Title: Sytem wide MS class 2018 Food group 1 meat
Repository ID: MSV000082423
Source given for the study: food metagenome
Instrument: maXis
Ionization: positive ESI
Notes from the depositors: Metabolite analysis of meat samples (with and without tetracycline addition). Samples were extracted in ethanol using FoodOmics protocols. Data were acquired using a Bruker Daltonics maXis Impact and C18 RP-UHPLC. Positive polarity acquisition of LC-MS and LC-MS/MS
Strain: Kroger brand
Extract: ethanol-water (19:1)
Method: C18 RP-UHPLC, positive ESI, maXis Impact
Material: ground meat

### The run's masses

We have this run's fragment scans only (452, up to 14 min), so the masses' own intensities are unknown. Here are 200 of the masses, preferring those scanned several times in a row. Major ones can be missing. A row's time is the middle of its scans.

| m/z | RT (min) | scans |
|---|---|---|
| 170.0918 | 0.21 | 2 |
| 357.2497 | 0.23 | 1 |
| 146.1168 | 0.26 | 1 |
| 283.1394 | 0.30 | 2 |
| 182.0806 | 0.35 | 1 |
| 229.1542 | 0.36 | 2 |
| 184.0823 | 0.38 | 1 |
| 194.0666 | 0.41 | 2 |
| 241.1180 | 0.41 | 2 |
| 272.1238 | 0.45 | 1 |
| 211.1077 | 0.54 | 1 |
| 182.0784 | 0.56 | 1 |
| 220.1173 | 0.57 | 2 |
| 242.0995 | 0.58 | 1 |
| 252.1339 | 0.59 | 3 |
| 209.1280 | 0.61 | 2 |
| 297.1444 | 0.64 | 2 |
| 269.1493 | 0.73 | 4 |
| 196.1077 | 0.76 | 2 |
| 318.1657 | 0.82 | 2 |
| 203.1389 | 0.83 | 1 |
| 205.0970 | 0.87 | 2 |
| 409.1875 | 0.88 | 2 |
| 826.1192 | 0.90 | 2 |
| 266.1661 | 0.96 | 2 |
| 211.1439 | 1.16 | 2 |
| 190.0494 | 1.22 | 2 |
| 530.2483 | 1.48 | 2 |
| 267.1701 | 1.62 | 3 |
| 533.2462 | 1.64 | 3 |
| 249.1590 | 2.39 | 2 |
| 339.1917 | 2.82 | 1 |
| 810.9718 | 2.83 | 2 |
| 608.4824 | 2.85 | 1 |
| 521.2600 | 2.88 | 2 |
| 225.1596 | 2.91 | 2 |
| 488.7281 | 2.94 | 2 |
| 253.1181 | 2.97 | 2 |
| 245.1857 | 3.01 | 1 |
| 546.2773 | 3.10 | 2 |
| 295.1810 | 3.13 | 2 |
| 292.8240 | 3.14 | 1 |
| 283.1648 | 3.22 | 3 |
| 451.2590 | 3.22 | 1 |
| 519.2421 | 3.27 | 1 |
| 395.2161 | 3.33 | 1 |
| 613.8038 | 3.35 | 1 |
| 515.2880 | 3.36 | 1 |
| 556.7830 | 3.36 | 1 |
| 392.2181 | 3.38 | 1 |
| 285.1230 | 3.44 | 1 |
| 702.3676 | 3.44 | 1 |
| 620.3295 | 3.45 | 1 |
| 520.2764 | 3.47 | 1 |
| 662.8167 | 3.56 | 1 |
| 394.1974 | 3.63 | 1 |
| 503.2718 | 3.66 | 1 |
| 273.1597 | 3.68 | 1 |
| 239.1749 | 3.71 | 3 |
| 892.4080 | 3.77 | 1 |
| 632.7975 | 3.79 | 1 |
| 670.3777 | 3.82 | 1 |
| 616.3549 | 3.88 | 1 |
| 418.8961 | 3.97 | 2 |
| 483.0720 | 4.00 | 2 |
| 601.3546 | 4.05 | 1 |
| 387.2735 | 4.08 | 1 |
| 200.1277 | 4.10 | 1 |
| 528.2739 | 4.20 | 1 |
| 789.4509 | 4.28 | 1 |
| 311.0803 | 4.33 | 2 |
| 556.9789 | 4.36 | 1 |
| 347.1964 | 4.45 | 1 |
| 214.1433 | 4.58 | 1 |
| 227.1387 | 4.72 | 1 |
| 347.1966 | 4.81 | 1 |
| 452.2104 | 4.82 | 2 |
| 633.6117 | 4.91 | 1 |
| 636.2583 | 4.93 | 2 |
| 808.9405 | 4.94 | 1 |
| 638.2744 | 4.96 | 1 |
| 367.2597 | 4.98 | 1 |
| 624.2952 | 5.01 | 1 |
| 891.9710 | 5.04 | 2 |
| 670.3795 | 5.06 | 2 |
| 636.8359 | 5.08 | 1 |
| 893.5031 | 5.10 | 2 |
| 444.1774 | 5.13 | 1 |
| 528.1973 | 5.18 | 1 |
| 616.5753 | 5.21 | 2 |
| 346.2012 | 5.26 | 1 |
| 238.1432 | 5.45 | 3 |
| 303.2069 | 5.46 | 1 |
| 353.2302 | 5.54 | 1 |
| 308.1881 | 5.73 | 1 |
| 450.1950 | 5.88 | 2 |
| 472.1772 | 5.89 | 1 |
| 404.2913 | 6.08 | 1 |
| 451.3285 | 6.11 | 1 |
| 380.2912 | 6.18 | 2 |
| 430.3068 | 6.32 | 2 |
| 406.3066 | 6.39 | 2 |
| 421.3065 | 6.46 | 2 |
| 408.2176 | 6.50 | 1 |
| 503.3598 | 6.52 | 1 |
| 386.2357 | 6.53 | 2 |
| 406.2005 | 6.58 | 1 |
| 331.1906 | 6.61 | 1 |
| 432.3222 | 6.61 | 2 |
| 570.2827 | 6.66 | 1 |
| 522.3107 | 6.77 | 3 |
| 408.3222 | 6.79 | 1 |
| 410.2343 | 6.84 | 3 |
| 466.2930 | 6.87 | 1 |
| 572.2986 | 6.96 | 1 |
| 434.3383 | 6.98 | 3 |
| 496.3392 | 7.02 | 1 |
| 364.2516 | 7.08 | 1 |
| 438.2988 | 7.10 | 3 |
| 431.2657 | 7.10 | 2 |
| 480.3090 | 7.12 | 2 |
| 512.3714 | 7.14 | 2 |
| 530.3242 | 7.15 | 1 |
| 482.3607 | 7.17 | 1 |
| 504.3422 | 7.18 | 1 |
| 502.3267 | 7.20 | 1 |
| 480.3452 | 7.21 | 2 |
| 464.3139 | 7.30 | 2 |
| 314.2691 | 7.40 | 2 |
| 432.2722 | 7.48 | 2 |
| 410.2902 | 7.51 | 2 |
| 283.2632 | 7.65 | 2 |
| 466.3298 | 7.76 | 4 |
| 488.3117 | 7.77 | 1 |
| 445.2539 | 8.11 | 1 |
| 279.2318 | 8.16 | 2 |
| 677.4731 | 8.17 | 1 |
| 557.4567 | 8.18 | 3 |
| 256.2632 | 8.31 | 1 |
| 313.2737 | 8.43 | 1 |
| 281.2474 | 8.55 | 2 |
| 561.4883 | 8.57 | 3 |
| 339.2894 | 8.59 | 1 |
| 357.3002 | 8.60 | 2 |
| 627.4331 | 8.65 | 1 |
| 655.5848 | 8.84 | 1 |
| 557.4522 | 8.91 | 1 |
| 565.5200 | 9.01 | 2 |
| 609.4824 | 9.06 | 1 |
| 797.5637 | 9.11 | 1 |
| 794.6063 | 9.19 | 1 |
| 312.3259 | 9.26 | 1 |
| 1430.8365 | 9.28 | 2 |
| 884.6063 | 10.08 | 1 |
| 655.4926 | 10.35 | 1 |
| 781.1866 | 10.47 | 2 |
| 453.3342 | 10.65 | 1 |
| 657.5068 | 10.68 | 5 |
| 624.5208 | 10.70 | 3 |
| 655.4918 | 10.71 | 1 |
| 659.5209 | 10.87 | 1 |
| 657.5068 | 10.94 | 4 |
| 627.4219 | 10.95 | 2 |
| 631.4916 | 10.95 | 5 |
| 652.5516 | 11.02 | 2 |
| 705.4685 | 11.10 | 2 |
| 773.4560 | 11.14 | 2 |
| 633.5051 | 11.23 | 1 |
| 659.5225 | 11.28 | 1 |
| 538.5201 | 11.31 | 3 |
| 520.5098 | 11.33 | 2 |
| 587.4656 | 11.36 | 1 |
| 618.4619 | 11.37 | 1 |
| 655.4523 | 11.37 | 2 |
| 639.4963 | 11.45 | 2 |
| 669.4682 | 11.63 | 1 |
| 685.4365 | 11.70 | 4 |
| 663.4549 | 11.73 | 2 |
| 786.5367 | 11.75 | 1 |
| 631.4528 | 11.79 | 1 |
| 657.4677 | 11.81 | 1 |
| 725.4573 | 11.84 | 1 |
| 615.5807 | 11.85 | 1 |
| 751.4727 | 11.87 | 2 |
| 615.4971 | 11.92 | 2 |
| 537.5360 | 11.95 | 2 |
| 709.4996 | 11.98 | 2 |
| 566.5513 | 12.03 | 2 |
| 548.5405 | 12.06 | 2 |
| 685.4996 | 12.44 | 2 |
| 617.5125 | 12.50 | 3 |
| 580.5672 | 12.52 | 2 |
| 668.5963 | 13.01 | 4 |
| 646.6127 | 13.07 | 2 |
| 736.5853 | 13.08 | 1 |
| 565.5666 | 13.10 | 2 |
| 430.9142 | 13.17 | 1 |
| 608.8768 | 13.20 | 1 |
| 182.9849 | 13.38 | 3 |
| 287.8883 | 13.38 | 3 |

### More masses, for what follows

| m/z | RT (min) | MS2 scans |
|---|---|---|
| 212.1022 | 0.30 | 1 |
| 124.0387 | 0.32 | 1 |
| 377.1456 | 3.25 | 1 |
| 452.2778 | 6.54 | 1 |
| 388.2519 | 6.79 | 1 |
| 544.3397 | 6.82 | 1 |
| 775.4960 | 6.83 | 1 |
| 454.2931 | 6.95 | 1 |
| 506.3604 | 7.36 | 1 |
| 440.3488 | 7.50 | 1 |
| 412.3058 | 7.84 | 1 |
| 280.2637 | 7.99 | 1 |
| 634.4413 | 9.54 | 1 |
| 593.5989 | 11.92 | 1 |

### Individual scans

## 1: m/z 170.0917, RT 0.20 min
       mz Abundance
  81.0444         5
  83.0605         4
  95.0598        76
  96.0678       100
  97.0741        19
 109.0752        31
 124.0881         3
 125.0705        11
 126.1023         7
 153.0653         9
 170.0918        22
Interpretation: Neutral formula C7H11N3O2 ([M+H]+); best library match 3-methylhistidine, SMILES Cn1cncc1CC(N)C(=O)O.
Annotated peaks:
81.0444 = C4H5N2+ from *c1cncn1C
83.0605 = C4H7N2+ from *c1cncn1C
95.0598 = C5H7N2+ from *Cc1cncn1C
109.0752 = C6H9N2+
125.0705 = C6H9N2O+
126.1023 = C6H12N3+
153.0653 = C7H9N2O2+
170.0918 = C7H12N3O2+ precursor

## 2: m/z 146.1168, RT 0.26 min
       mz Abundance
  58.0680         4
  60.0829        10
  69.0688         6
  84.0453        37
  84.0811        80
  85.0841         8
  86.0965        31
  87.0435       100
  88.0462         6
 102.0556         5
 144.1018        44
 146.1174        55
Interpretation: [M]+ of C7H16NO2; best candidate, uncertain: Acetylcholine, CC(=O)OCC[N+](C)(C)C. Confidence 0.55.
Annotated peaks:
69.0688 = C5H9+
84.0811 = C5H10N+
86.0965 = C5H12N+
87.0435 = C4H7O2+
102.0556 = C4H8NO2+
146.1174 = C7H16NO2+ precursor
Structure candidates for C7H16NO2 [M]+, most likely first:
Acetylcholine, CC(=O)OCC[N+](C)(C)C, p=55%
Deoxycarnitine, C[N+](C)(C)CCCC(=O)O, p=9%
other, p=36%

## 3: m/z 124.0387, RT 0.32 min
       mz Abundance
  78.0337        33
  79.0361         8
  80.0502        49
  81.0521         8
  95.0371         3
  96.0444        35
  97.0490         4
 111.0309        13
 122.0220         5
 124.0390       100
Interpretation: [M+H]+ of C6H5NO2, probably nicotinic acid, O=C(O)c1cccnc1. Confidence 0.70. Likely class: Pyridines and derivatives. A better scan would help confirm this.
Annotated peaks:
78.0337 = C5H4N+
80.0502 = C5H6N+
96.0444 = C5H6NO+
111.0309 = C5H5NO2+•
124.0390 = C6H6NO2+ precursor
Structure candidates for C6H5NO2 [M+H]+, most likely first:
nicotinic acid, O=C(O)c1cccnc1, p=70%
3,4-didehydro-1,2-dihydropyridine-6-carboxylic acid, O=C(O)C1=CC#CCN1, p=4%
1,4-dihydrofuro[3,4-b]pyrrol-6-one, O=C1OCc2cc[nH]c21, p=3%
other, p=23%

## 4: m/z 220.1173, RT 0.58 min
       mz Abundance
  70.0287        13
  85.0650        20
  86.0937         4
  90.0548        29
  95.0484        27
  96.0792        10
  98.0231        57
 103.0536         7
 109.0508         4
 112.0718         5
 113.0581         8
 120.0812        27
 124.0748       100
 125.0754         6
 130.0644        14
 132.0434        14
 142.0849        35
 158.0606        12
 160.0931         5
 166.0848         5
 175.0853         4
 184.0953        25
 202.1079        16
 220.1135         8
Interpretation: Best structure, with high confidence: pantothenic acid, CC(C)(CO)C(O)C(=O)NCCC(=O)O (C9H17NO5, [M+H]+). Confidence 0.92.
Annotated peaks:
70.0287 = C3H4NO+
85.0650 = C5H9O+
90.0548 = C3H8NO2+
95.0484 = C6H7O+
98.0231 = C4H4NO2+
103.0536 = C8H7+
120.0812 = C8H10N+
124.0748 = C7H10NO+
130.0644 = C9H8N+
132.0434 = C8H6NO+
Structure candidates for C9H17NO5 [M+H]+, most likely first:
pantothenic acid, CC(C)(CO)C(O)C(=O)NCCC(=O)O, p=92%
other, p=8%

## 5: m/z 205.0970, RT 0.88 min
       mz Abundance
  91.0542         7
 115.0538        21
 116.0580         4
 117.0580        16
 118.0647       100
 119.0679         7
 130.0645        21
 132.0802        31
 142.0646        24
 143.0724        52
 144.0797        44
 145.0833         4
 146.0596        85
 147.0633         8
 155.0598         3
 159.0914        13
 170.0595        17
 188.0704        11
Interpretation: Tryptophan, C11H12N2O2, [M+H]+, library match (level 2). SMILES NC(Cc1c[nH]c2ccccc12)C(=O)O. (Organoheterocyclic compounds > Indoles and derivatives).
Annotated peaks:
91.0542 = C7H7+
115.0538 = C9H7+
118.0647 = C8H8N+ from *c1c[nH]c2ccccc12
130.0645 = C9H8N+ indolylmethyl (quinolinium)
132.0802 = C9H10N+ from *Cc1c[nH]c2ccccc12
142.0646 = C10H8N+
143.0724 = C10H9N+•
144.0797 = C10H10N+
146.0596 = C9H8NO+
159.0914 = C10H11N2+ tryptophan immonium
170.0595 = C11H8NO+
188.0704 = C11H10NO2+

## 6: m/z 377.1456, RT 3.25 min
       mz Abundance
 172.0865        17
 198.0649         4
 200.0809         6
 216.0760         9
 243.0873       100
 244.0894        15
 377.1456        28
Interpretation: [M+H]+ of C17H20N4O6. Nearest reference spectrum Riboflavin, Cc1cc2nc3c(=O)[nH]c(=O)nc-3n(CC(O)C(O)C(O)CO)c2cc1C; the fit is partial, so an isomer is as likely. Belongs to Pteridines and derivatives.
Annotated peaks:
172.0865 = C10H10N3+
198.0649 = C11H8N3O+
200.0809 = C11H10N3O+
243.0873 = C12H11N4O2+
377.1456 = C17H21N4O6+ precursor

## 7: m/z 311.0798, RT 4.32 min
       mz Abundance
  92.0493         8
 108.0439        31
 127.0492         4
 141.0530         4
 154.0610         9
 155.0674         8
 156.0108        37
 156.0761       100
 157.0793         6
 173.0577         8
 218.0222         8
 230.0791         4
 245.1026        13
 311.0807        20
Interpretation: [M+H]+ of C12H14N4O4S, probably Sulfadimethoxine, COc1cc(NS(=O)(=O)c2ccc(N)cc2)nc(OC)n1. Confidence 0.79. Likely class: Benzene and substituted derivatives.
Annotated peaks:
92.0493 = C6H6N+ from *c1ccc(N)cc1
108.0439 = C6H6NO+
154.0610 = C6H8N3O2+ from *Nc1cc(OC)nc(OC)n1
156.0108 = C6H6NO2S+ from *S(=O)(=O)c1ccc(N)cc1
156.0761 = C6H10N3O2+ from *Nc1cc(OC)nc(OC)n1
218.0222 = C6H8N3O4S+ from *S(=O)(=O)Nc1cc(OC)nc(OC)n1
245.1026 = C12H13N4O2+
311.0807 = C12H15N4O4S+ precursor
Structure candidates for C12H14N4O4S [M+H]+, most likely first:
Sulfadimethoxine, COc1cc(NS(=O)(=O)c2ccc(N)cc2)nc(OC)n1, p=79%
sulphamoprine, COc1cc(OC)nc(NS(=O)(=O)c2ccc(N)cc2)n1, p=9%
Sulfadoxine, COc1ncnc(NS(=O)(=O)c2ccc(N)cc2)c1OC, p=5%
other, p=7%

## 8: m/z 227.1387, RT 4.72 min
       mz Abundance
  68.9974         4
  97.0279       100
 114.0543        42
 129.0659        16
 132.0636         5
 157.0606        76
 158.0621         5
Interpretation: [M+H]+ of C11H18N2O3; best candidate, uncertain: pentobarbital, CCCC(C)C1(CC)C(=O)NC(=O)NC1=O. Confidence 0.58. Likely class: Azolidines.
Annotated peaks:
68.9974 = C3HO2+
97.0279 = C5H5O2+
114.0543 = C5H8NO2+
129.0659 = C5H9N2O2+
157.0606 = C6H9N2O3+
Structure candidates for C11H18N2O3 [M+H]+, most likely first:
pentobarbital, CCCC(C)C1(CC)C(=O)NC(=O)NC1=O, p=58%
5-ethyl-5-pentan-3-yl-1,3-diazinane-2,4,6-trione, CCC(CC)C1(CC)C(=O)NC(=O)NC1=O, p=6%
Amobarbital, CCC1(CCC(C)C)C(=O)N=C(O)NC1=O, p=6%
5-ethyl-1-pentan-2-yl-1,3-diazinane-2,4,6-trione, CCCC(C)N1C(=O)NC(=O)C(CC)C1=O, p=5%
other, p=25%

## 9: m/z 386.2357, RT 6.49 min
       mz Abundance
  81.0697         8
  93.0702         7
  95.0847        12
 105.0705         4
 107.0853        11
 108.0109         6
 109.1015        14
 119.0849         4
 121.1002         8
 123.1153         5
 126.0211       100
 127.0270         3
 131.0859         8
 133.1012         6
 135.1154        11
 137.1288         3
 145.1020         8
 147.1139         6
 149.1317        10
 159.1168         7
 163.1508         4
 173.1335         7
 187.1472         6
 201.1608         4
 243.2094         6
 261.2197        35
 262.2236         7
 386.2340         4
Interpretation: Tentatively the lipid FA 18:3 amide of taurine (C20H35NO4S, [M+H]+). Confidence 0.80.
Annotated peaks:
81.0697 = C6H9+
93.0702 = C7H9+
95.0847 = C7H11+
107.0853 = C8H11+
108.0109 = C2H6NO2S+
109.1015 = C8H13+
121.1002 = C9H13+
126.0211 = C2H8NO3S+
131.0859 = C10H11+
133.1012 = C10H13+
149.1317 = C11H17+
159.1168 = C12H15+
187.1472 = C14H19+
243.2094 = C18H27+
261.2197 = C18H29O+
386.2340 = C20H36NO4S+ precursor

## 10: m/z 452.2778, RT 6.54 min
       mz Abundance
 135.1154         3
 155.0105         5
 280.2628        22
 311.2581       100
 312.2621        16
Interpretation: Fragments are those of a lysophosphatidylethanolamine. Mass fits LPE 16:1, C21H42NO7P, as [M+H]+.
Annotated peaks:
155.0105 = C3H8O5P+
280.2628 = C18H34NO+
311.2581 = C19H35O3+

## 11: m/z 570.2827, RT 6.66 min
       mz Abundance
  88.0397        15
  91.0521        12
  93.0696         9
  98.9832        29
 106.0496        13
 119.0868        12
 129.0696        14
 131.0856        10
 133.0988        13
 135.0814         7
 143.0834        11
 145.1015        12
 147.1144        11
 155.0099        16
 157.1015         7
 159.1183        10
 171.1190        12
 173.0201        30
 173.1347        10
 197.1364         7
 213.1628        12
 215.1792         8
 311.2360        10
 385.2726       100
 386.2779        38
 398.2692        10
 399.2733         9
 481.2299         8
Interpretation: Likely the lipid LPS 22:6 (C28H44NO9P, [M+H]+). Confidence 0.84.
Annotated peaks:
88.0397 = C3H6NO2+
93.0696 = C7H9+
98.9832 = H4O4P+
106.0496 = C3H8NO3+
129.0696 = C10H9+
131.0856 = C10H11+
145.1015 = C11H13+
155.0099 = C3H8O5P+
157.1015 = C12H13+
173.0201 = C3H10O6P+
213.1628 = C16H21+
215.1792 = C16H23+
311.2360 = C22H31O+
385.2726 = C25H37O3+
398.2692 = C25H36NO3+
399.2733 = C22H39O6+

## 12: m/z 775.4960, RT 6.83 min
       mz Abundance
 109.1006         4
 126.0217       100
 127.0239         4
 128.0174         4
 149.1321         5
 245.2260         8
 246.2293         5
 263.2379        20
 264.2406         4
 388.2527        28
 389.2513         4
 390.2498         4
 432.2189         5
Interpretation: Likely the lipid FA 18:2 amide of taurine (C20H37NO4S, [2M+H]+). This ion alone may not settle the call. Confidence 0.70.
Annotated peaks:
109.1006 = C8H13+
126.0217 = C2H8NO3S+
149.1321 = C11H17+
245.2260 = C18H29+
388.2527 = C23H36N2OS+•

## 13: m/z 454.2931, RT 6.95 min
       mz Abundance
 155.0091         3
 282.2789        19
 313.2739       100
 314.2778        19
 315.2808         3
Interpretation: lysophosphatidylethanolamine; LPE 16:0; C21H44NO7P; [M+H]+.
Annotated peaks:
282.2789 = C18H36NO+
313.2739 = C19H37O3+

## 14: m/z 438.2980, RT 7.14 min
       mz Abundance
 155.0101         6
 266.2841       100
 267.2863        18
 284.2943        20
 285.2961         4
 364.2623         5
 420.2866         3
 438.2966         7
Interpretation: Lipid LPE O-16:1 (C21H44NO6P, [M+H]+), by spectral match. The chain is known only by its carbons and double bonds. (ether lysophosphatidylethanolamine).
Annotated peaks:
155.0101 = C3H8O5P+
266.2841 = C18H36N+
284.2943 = C18H38NO+
420.2866 = C21H43NO5P+
438.2966 = C21H45NO6P+ precursor

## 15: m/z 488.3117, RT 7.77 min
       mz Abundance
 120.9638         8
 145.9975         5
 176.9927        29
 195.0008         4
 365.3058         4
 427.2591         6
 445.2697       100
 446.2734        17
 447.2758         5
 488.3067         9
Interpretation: Likely the lipid LPE O-18:1 (C23H48NO6P, [M+Na]+). Confidence 0.72.
Annotated peaks:
145.9975 = C2H6NNaO3P+
176.9927 = C3H7NaO5P+
427.2591 = C21H41NaO5P+
445.2697 = C21H43NaO6P+
488.3067 = C23H48NNaO6P+ precursor

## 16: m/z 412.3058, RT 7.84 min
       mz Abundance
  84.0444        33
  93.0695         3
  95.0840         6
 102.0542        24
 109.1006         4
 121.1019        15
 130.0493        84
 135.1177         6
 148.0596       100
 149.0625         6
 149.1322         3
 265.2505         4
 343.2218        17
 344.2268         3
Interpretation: Tentatively the lipid FA 18:1 amide of glutamic acid (C23H41NO5, [M+H]+). Confidence 0.52.
Annotated peaks:
84.0444 = C4H6NO+
102.0542 = C4H8NO2+
109.1006 = C8H13+
130.0493 = C5H8NO3+
148.0596 = C5H10NO4+

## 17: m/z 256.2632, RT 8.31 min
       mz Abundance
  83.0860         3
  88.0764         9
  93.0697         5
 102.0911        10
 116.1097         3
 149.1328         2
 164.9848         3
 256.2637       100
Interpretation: [M+H]+ of C16H33NO; a weak lead is amylamine-C11:0, CCCCCCCCCCC(=O)NCCCCC or something close to it. Confidence 0.69. Likely class: Fatty Acyls. A better scan would help confirm this.
Annotated peaks:
83.0860 = C6H11+
88.0764 = C4H10NO+
93.0697 = C7H9+
102.0911 = C5H12NO+
256.2637 = C16H34NO+ precursor

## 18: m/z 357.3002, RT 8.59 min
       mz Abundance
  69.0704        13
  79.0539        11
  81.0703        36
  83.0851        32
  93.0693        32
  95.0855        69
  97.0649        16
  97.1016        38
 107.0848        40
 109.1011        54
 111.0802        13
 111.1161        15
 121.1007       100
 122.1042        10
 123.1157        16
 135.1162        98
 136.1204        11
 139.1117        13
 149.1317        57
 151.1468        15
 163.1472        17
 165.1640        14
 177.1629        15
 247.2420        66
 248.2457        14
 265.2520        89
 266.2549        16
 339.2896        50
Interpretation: [M+H]+ of MG 18:1, C21H40O4; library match, given at the level the spectrum supports.
Annotated peaks:
81.0703 = C6H9+
83.0851 = C6H11+
93.0693 = C7H9+
95.0855 = C7H11+
97.0649 = C6H9O+
97.1016 = C7H13+
107.0848 = C8H11+
109.1011 = C8H13+
111.0802 = C7H11O+
111.1161 = C8H15+
121.1007 = C9H13+
123.1157 = C9H15+
135.1162 = C10H15+
139.1117 = C9H15O+
149.1317 = C11H17+
151.1468 = C11H19+
163.1472 = C12H19+
165.1640 = C12H21+
177.1629 = C13H21+
247.2420 = C18H31+
265.2520 = C18H33O+
339.2896 = C21H39O3+

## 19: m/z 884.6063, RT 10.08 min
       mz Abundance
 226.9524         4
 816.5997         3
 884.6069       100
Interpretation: Tentatively the lipid Hex2Cer 34:1;O2 (C46H87NO13, [M+Na]+). This ion alone may not settle the call. Confidence 0.67.

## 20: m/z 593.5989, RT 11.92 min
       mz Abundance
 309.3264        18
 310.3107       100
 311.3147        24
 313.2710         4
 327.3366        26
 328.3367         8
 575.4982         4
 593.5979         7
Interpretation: [M+H]+ of C38H76N2O2; probably CCCCCCCCCCCCCCCCCC(=O)NCCNC(=O)CCCCCCCCCCCCCCCCC or a near isomer. Confidence 0.75.
Annotated peaks:
309.3264 = C20H41N2+
310.3107 = C20H40NO+
327.3366 = C20H43N2O+
593.5979 = C38H77N2O2+ precursor

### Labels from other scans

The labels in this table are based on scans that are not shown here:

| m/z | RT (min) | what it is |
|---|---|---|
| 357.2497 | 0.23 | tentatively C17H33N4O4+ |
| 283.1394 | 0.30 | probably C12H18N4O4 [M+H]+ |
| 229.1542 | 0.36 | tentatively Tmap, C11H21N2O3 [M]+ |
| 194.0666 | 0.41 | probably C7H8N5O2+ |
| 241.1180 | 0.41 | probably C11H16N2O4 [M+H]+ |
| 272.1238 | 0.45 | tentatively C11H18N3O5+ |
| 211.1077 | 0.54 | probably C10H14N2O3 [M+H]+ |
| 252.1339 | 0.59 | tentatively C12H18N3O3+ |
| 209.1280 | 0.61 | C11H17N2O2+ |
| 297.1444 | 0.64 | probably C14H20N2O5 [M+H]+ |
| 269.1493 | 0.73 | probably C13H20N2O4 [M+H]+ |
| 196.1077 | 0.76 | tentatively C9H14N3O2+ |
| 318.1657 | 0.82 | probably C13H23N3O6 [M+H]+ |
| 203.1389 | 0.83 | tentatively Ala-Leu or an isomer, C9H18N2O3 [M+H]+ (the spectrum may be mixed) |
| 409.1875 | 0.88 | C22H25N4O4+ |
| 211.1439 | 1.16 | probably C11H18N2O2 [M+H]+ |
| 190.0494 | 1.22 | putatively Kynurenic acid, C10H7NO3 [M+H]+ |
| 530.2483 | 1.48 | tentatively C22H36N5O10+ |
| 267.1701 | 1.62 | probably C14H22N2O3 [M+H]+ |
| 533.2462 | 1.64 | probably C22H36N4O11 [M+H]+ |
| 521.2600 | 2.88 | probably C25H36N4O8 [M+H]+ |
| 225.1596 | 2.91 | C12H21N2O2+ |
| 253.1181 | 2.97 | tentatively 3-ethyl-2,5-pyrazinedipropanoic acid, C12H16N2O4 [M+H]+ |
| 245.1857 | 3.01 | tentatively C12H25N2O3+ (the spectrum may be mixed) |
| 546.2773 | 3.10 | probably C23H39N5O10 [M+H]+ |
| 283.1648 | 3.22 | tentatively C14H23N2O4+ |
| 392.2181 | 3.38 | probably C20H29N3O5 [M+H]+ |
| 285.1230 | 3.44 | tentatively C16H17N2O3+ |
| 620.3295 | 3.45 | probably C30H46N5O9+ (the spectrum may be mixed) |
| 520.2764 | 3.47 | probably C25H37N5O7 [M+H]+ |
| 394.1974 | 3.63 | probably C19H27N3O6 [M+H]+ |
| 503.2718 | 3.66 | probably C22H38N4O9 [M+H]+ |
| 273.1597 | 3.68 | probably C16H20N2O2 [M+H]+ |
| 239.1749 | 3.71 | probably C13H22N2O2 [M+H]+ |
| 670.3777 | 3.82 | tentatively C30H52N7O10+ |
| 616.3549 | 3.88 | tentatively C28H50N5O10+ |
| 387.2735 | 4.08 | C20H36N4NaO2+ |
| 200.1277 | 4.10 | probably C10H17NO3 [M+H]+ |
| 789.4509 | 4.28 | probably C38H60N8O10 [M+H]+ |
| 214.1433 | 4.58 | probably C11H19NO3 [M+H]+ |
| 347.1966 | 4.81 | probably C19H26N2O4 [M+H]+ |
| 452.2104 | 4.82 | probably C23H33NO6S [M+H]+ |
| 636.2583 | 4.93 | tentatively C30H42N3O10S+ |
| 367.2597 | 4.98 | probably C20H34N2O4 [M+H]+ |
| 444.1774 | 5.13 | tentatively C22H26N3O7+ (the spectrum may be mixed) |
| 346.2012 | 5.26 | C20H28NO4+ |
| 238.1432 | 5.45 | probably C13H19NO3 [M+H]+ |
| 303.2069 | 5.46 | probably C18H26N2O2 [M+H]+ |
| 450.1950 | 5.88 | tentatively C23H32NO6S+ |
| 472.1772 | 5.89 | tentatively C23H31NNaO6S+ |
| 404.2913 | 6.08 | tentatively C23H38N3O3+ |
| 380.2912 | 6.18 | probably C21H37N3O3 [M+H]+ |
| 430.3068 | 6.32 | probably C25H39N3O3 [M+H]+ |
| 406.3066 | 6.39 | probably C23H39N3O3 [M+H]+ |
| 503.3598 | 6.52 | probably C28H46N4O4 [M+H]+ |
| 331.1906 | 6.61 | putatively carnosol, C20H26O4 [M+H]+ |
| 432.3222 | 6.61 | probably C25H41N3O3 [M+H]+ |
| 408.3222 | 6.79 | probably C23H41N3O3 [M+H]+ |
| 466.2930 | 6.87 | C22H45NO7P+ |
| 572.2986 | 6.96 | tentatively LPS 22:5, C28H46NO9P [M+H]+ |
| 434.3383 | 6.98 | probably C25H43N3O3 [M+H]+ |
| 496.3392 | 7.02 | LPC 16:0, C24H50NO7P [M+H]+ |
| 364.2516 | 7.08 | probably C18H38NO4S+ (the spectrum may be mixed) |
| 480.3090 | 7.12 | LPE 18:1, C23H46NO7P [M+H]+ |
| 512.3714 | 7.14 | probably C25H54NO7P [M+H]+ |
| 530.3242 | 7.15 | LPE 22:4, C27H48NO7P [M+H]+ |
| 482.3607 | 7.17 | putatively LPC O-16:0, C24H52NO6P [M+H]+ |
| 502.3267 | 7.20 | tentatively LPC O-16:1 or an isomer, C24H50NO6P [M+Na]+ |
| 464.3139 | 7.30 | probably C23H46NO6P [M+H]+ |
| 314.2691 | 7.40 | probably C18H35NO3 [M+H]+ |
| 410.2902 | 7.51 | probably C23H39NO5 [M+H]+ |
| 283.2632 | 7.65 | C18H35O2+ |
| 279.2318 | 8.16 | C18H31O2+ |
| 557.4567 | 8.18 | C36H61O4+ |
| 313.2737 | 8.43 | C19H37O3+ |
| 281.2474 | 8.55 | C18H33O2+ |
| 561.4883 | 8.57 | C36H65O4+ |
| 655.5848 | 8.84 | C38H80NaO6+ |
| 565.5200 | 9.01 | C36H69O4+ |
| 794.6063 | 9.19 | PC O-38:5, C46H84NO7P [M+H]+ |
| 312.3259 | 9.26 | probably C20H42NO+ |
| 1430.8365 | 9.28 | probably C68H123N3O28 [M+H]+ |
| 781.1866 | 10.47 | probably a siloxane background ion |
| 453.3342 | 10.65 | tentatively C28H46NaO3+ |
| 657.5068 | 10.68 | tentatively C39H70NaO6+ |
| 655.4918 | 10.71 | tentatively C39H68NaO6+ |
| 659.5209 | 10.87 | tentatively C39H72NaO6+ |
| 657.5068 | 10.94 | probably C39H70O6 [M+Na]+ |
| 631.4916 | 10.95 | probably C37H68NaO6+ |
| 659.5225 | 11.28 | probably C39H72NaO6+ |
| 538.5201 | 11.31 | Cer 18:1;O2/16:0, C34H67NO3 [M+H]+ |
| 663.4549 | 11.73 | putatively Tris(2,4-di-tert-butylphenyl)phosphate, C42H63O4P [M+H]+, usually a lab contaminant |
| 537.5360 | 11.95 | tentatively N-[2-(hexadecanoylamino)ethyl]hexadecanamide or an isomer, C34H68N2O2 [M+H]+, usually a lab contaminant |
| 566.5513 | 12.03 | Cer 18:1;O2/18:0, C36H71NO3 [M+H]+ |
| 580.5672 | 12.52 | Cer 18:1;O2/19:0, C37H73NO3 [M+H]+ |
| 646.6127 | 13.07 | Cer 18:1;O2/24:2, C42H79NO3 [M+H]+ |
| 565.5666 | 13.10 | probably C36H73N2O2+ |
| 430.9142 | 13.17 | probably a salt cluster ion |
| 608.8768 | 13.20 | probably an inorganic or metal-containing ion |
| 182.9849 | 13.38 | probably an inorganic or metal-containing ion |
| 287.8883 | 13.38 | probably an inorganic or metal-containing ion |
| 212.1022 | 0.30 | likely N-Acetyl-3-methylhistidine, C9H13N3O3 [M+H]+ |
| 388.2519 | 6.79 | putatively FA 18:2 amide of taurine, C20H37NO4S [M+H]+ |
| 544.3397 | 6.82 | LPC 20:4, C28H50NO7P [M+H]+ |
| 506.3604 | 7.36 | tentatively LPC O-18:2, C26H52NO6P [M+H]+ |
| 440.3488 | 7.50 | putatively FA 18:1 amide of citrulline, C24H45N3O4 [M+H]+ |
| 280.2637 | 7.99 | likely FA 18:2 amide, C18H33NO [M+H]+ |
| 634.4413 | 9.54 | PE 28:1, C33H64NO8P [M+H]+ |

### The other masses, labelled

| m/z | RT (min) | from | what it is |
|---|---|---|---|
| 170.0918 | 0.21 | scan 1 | putatively 3-methylhistidine, C7H11N3O2 [M+H]+ |
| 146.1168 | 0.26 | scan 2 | tentatively Acetylcholine, C7H16NO2 [M]+ |
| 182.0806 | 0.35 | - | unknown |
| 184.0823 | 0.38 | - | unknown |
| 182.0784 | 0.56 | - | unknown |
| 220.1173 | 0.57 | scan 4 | pantothenic acid, C9H17NO5 [M+H]+ |
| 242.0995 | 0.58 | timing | probably [M+Na]+ of the molecule that gives 220.1173 (pantothenic acid) |
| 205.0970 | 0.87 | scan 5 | putatively Tryptophan, C11H12N2O2 [M+H]+ |
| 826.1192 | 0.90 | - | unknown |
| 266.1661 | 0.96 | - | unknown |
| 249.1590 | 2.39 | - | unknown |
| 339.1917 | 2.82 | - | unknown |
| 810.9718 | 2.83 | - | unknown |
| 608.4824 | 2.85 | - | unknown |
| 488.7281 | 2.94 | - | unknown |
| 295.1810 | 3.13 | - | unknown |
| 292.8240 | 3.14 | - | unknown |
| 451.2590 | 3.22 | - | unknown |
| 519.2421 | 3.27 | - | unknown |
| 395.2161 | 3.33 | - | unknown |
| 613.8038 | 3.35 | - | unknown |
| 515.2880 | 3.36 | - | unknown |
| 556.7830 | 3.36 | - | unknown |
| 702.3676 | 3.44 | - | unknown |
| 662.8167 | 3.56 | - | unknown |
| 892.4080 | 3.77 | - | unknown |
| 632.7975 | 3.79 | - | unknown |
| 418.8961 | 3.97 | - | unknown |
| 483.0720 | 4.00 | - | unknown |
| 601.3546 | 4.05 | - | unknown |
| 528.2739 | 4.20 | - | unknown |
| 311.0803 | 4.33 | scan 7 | likely Sulfadimethoxine, C12H14N4O4S [M+H]+, often an added standard |
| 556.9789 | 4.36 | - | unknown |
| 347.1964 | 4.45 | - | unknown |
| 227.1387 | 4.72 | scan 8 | tentatively pentobarbital, C11H18N2O3 [M+H]+ |
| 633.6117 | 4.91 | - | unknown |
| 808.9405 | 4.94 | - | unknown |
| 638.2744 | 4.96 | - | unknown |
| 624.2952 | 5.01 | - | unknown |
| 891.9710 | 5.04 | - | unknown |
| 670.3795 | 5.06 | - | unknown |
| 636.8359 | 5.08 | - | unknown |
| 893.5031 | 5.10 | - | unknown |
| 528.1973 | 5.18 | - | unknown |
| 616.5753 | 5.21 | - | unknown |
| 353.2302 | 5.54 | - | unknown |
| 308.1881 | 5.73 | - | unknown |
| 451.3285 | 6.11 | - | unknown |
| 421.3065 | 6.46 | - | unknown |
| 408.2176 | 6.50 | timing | probably [M+Na]+ of the molecule that gives 386.2357 (tentatively FA 18:3 amide of taurine) |
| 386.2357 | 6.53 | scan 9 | tentatively FA 18:3 amide of taurine, C20H35NO4S [M+H]+ |
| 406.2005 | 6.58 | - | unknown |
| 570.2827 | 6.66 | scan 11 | likely LPS 22:6, C28H44NO9P [M+H]+ |
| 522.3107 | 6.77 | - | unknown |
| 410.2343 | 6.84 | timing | probably [M+Na]+ of the molecule that gives 388.2519 (putatively FA 18:2 amide of taurine) |
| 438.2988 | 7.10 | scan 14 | putatively LPE O-16:1, C21H44NO6P [M+H]+ |
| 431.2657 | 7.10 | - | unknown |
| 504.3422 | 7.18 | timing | probably [M+Na]+ of the molecule that gives 482.3607 (putatively LPC O-16:0) |
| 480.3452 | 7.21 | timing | probably [M+H]+ of the molecule that gives 502.3267 (tentatively LPC O-16:1 or an isomer) |
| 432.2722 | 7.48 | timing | probably [M+Na]+ of the molecule that gives 410.2902 (C23H39NO5) |
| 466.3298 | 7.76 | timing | probably [M+H]+ of the molecule that gives 488.3117 (likely LPE O-18:1) |
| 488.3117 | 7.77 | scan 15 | likely LPE O-18:1, C23H48NO6P [M+Na]+ |
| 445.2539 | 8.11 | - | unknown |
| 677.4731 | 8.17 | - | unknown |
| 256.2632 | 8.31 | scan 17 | tentatively amylamine-C11:0 or an isomer, C16H33NO [M+H]+ |
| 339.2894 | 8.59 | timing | probably [M+H-H2O]+ of the molecule that gives 357.3002 (putatively MG 18:1) |
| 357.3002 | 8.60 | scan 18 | putatively MG 18:1, C21H40O4 [M+H]+ |
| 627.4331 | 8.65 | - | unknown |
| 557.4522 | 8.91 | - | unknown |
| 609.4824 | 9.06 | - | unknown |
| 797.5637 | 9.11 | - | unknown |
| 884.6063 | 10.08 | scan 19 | tentatively Hex2Cer 34:1;O2, C46H87NO13 [M+Na]+ |
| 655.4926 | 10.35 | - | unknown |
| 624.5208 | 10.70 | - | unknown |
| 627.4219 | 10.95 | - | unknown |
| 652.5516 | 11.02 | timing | probably [M+NH4]+ of the molecule that gives 657.5068 (C39H70O6) |
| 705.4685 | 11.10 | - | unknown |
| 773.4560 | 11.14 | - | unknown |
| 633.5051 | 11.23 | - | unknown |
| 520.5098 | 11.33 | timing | probably [M+H-H2O]+ of the molecule that gives 538.5201 (Cer 18:1;O2/16:0) |
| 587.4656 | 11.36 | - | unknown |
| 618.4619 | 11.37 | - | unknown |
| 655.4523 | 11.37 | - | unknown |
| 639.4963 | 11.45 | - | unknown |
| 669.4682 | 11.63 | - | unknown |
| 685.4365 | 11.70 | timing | probably [M+Na]+ of the molecule that gives 663.4549 (putatively Tris(2,4-di-tert-butylphenyl)phosphate), usually a lab contaminant |
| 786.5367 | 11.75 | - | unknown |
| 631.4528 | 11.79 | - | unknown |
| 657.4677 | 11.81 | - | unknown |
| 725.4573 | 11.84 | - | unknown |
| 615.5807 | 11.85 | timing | probably [M+Na]+ of the molecule that gives 593.5989 (C38H76N2O2), usually a lab contaminant |
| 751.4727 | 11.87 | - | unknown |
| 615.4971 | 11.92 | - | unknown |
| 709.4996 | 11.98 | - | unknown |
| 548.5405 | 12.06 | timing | probably [M+H-H2O]+ of the molecule that gives 566.5513 (Cer 18:1;O2/18:0) |
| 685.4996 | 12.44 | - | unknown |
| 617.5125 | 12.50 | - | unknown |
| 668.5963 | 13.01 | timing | probably [M+Na]+ of the molecule that gives 646.6127 (Cer 18:1;O2/24:2) |
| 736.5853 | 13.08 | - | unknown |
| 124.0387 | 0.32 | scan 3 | likely nicotinic acid, C6H5NO2 [M+H]+ |
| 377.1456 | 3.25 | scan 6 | tentatively Riboflavin or an isomer, C17H20N4O6 [M+H]+ |
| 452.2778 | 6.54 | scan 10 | LPE 16:1, C21H42NO7P [M+H]+ |
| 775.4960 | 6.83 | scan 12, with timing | probably [2M+H]+ of the molecule that gives 388.2519 (putatively FA 18:2 amide of taurine) |
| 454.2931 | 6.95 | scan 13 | LPE 16:0, C21H44NO7P [M+H]+ |
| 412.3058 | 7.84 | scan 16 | tentatively FA 18:1 amide of glutamic acid, C23H41NO5 [M+H]+ |
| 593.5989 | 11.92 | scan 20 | likely CCCCCCCCCCCCCCCCCC(=O)NCCNC(=O)CCCCCCCCCCCCCCCCC or an isomer, C38H76N2O2 [M+H]+, usually a lab contaminant |

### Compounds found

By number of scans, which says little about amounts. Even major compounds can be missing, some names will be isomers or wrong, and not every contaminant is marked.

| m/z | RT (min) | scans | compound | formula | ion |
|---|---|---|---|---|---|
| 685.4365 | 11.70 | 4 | putatively Tris(2,4-di-tert-butylphenyl)phosphate, usually a lab contaminant | C42H63O4P | probably [M+Na]+ |
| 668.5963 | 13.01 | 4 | Cer 18:1;O2/24:2 | C42H79NO3 | probably [M+Na]+ |
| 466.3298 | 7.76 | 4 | likely LPE O-18:1 | C23H48NO6P | probably [M+H]+ |
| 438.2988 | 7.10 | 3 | putatively LPE O-16:1 | C21H44NO6P | [M+H]+ |
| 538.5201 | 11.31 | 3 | Cer 18:1;O2/16:0 | C34H67NO3 | [M+H]+ |
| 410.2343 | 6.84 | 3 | putatively FA 18:2 amide of taurine | C20H37NO4S | probably [M+Na]+ |
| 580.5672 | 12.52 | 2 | Cer 18:1;O2/19:0 | C37H73NO3 | [M+H]+ |
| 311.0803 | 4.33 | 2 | likely Sulfadimethoxine, often an added standard | C12H14N4O4S | [M+H]+ |
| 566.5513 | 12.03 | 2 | Cer 18:1;O2/18:0 | C36H71NO3 | [M+H]+ |
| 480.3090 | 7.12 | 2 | LPE 18:1 | C23H46NO7P | [M+H]+ |
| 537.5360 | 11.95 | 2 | tentatively N-[2-(hexadecanoylamino)ethyl]hexadecanamide or an isomer, usually a lab contaminant | C34H68N2O2 | [M+H]+ |
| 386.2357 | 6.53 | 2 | tentatively FA 18:3 amide of taurine | C20H35NO4S | [M+H]+ |
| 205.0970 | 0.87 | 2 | putatively Tryptophan | C11H12N2O2 | [M+H]+ |
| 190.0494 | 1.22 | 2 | putatively Kynurenic acid | C10H7NO3 | [M+H]+ |
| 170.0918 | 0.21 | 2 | putatively 3-methylhistidine | C7H11N3O2 | [M+H]+ |
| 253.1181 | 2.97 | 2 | tentatively 3-ethyl-2,5-pyrazinedipropanoic acid | C12H16N2O4 | [M+H]+ |
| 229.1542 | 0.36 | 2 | tentatively Tmap | C11H21N2O3 | [M]+ |
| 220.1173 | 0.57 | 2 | pantothenic acid | C9H17NO5 | [M+H]+ |
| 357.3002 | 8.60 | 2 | putatively MG 18:1 | C21H40O4 | [M+H]+ |
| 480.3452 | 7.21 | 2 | tentatively LPC O-16:1 or an isomer | C24H50NO6P | probably [M+H]+ |
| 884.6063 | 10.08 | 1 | tentatively Hex2Cer 34:1;O2 | C46H87NO13 | [M+Na]+ |
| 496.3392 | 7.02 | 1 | LPC 16:0 | C24H50NO7P | [M+H]+ |
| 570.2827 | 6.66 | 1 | likely LPS 22:6 | C28H44NO9P | [M+H]+ |
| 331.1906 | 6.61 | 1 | putatively carnosol | C20H26O4 | [M+H]+ |
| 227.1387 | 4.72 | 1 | tentatively pentobarbital | C11H18N2O3 | [M+H]+ |
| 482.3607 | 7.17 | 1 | putatively LPC O-16:0 | C24H52NO6P | [M+H]+ |
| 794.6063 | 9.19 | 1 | PC O-38:5 | C46H84NO7P | [M+H]+ |
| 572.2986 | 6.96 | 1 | tentatively LPS 22:5 | C28H46NO9P | [M+H]+ |
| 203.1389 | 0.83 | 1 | tentatively Ala-Leu or an isomer (the spectrum may be mixed) | C9H18N2O3 | [M+H]+ |
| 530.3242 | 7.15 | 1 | LPE 22:4 | C27H48NO7P | [M+H]+ |
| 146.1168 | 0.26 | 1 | tentatively Acetylcholine | C7H16NO2 | [M]+ |
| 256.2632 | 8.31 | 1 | tentatively amylamine-C11:0 or an isomer | C16H33NO | [M+H]+ |
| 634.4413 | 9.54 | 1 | PE 28:1 | C33H64NO8P | [M+H]+ |
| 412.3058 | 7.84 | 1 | tentatively FA 18:1 amide of glutamic acid | C23H41NO5 | [M+H]+ |
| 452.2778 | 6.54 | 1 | LPE 16:1 | C21H42NO7P | [M+H]+ |
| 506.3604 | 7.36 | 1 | tentatively LPC O-18:2 | C26H52NO6P | [M+H]+ |
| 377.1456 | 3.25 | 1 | tentatively Riboflavin or an isomer | C17H20N4O6 | [M+H]+ |
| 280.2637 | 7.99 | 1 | likely FA 18:2 amide | C18H33NO | [M+H]+ |
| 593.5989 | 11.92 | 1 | likely CCCCCCCCCCCCCCCCCC(=O)NCCNC(=O)CCCCCCCCCCCCCCCCC or an isomer, usually a lab contaminant | C38H76N2O2 | [M+H]+ |
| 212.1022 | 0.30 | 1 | likely N-Acetyl-3-methylhistidine | C9H13N3O3 | [M+H]+ |
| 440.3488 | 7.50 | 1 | putatively FA 18:1 amide of citrulline | C24H45N3O4 | [M+H]+ |
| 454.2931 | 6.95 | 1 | LPE 16:0 | C21H44NO7P | [M+H]+ |
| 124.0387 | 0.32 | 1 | likely nicotinic acid | C6H5NO2 | [M+H]+ |
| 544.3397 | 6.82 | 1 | LPC 20:4 | C28H50NO7P | [M+H]+ |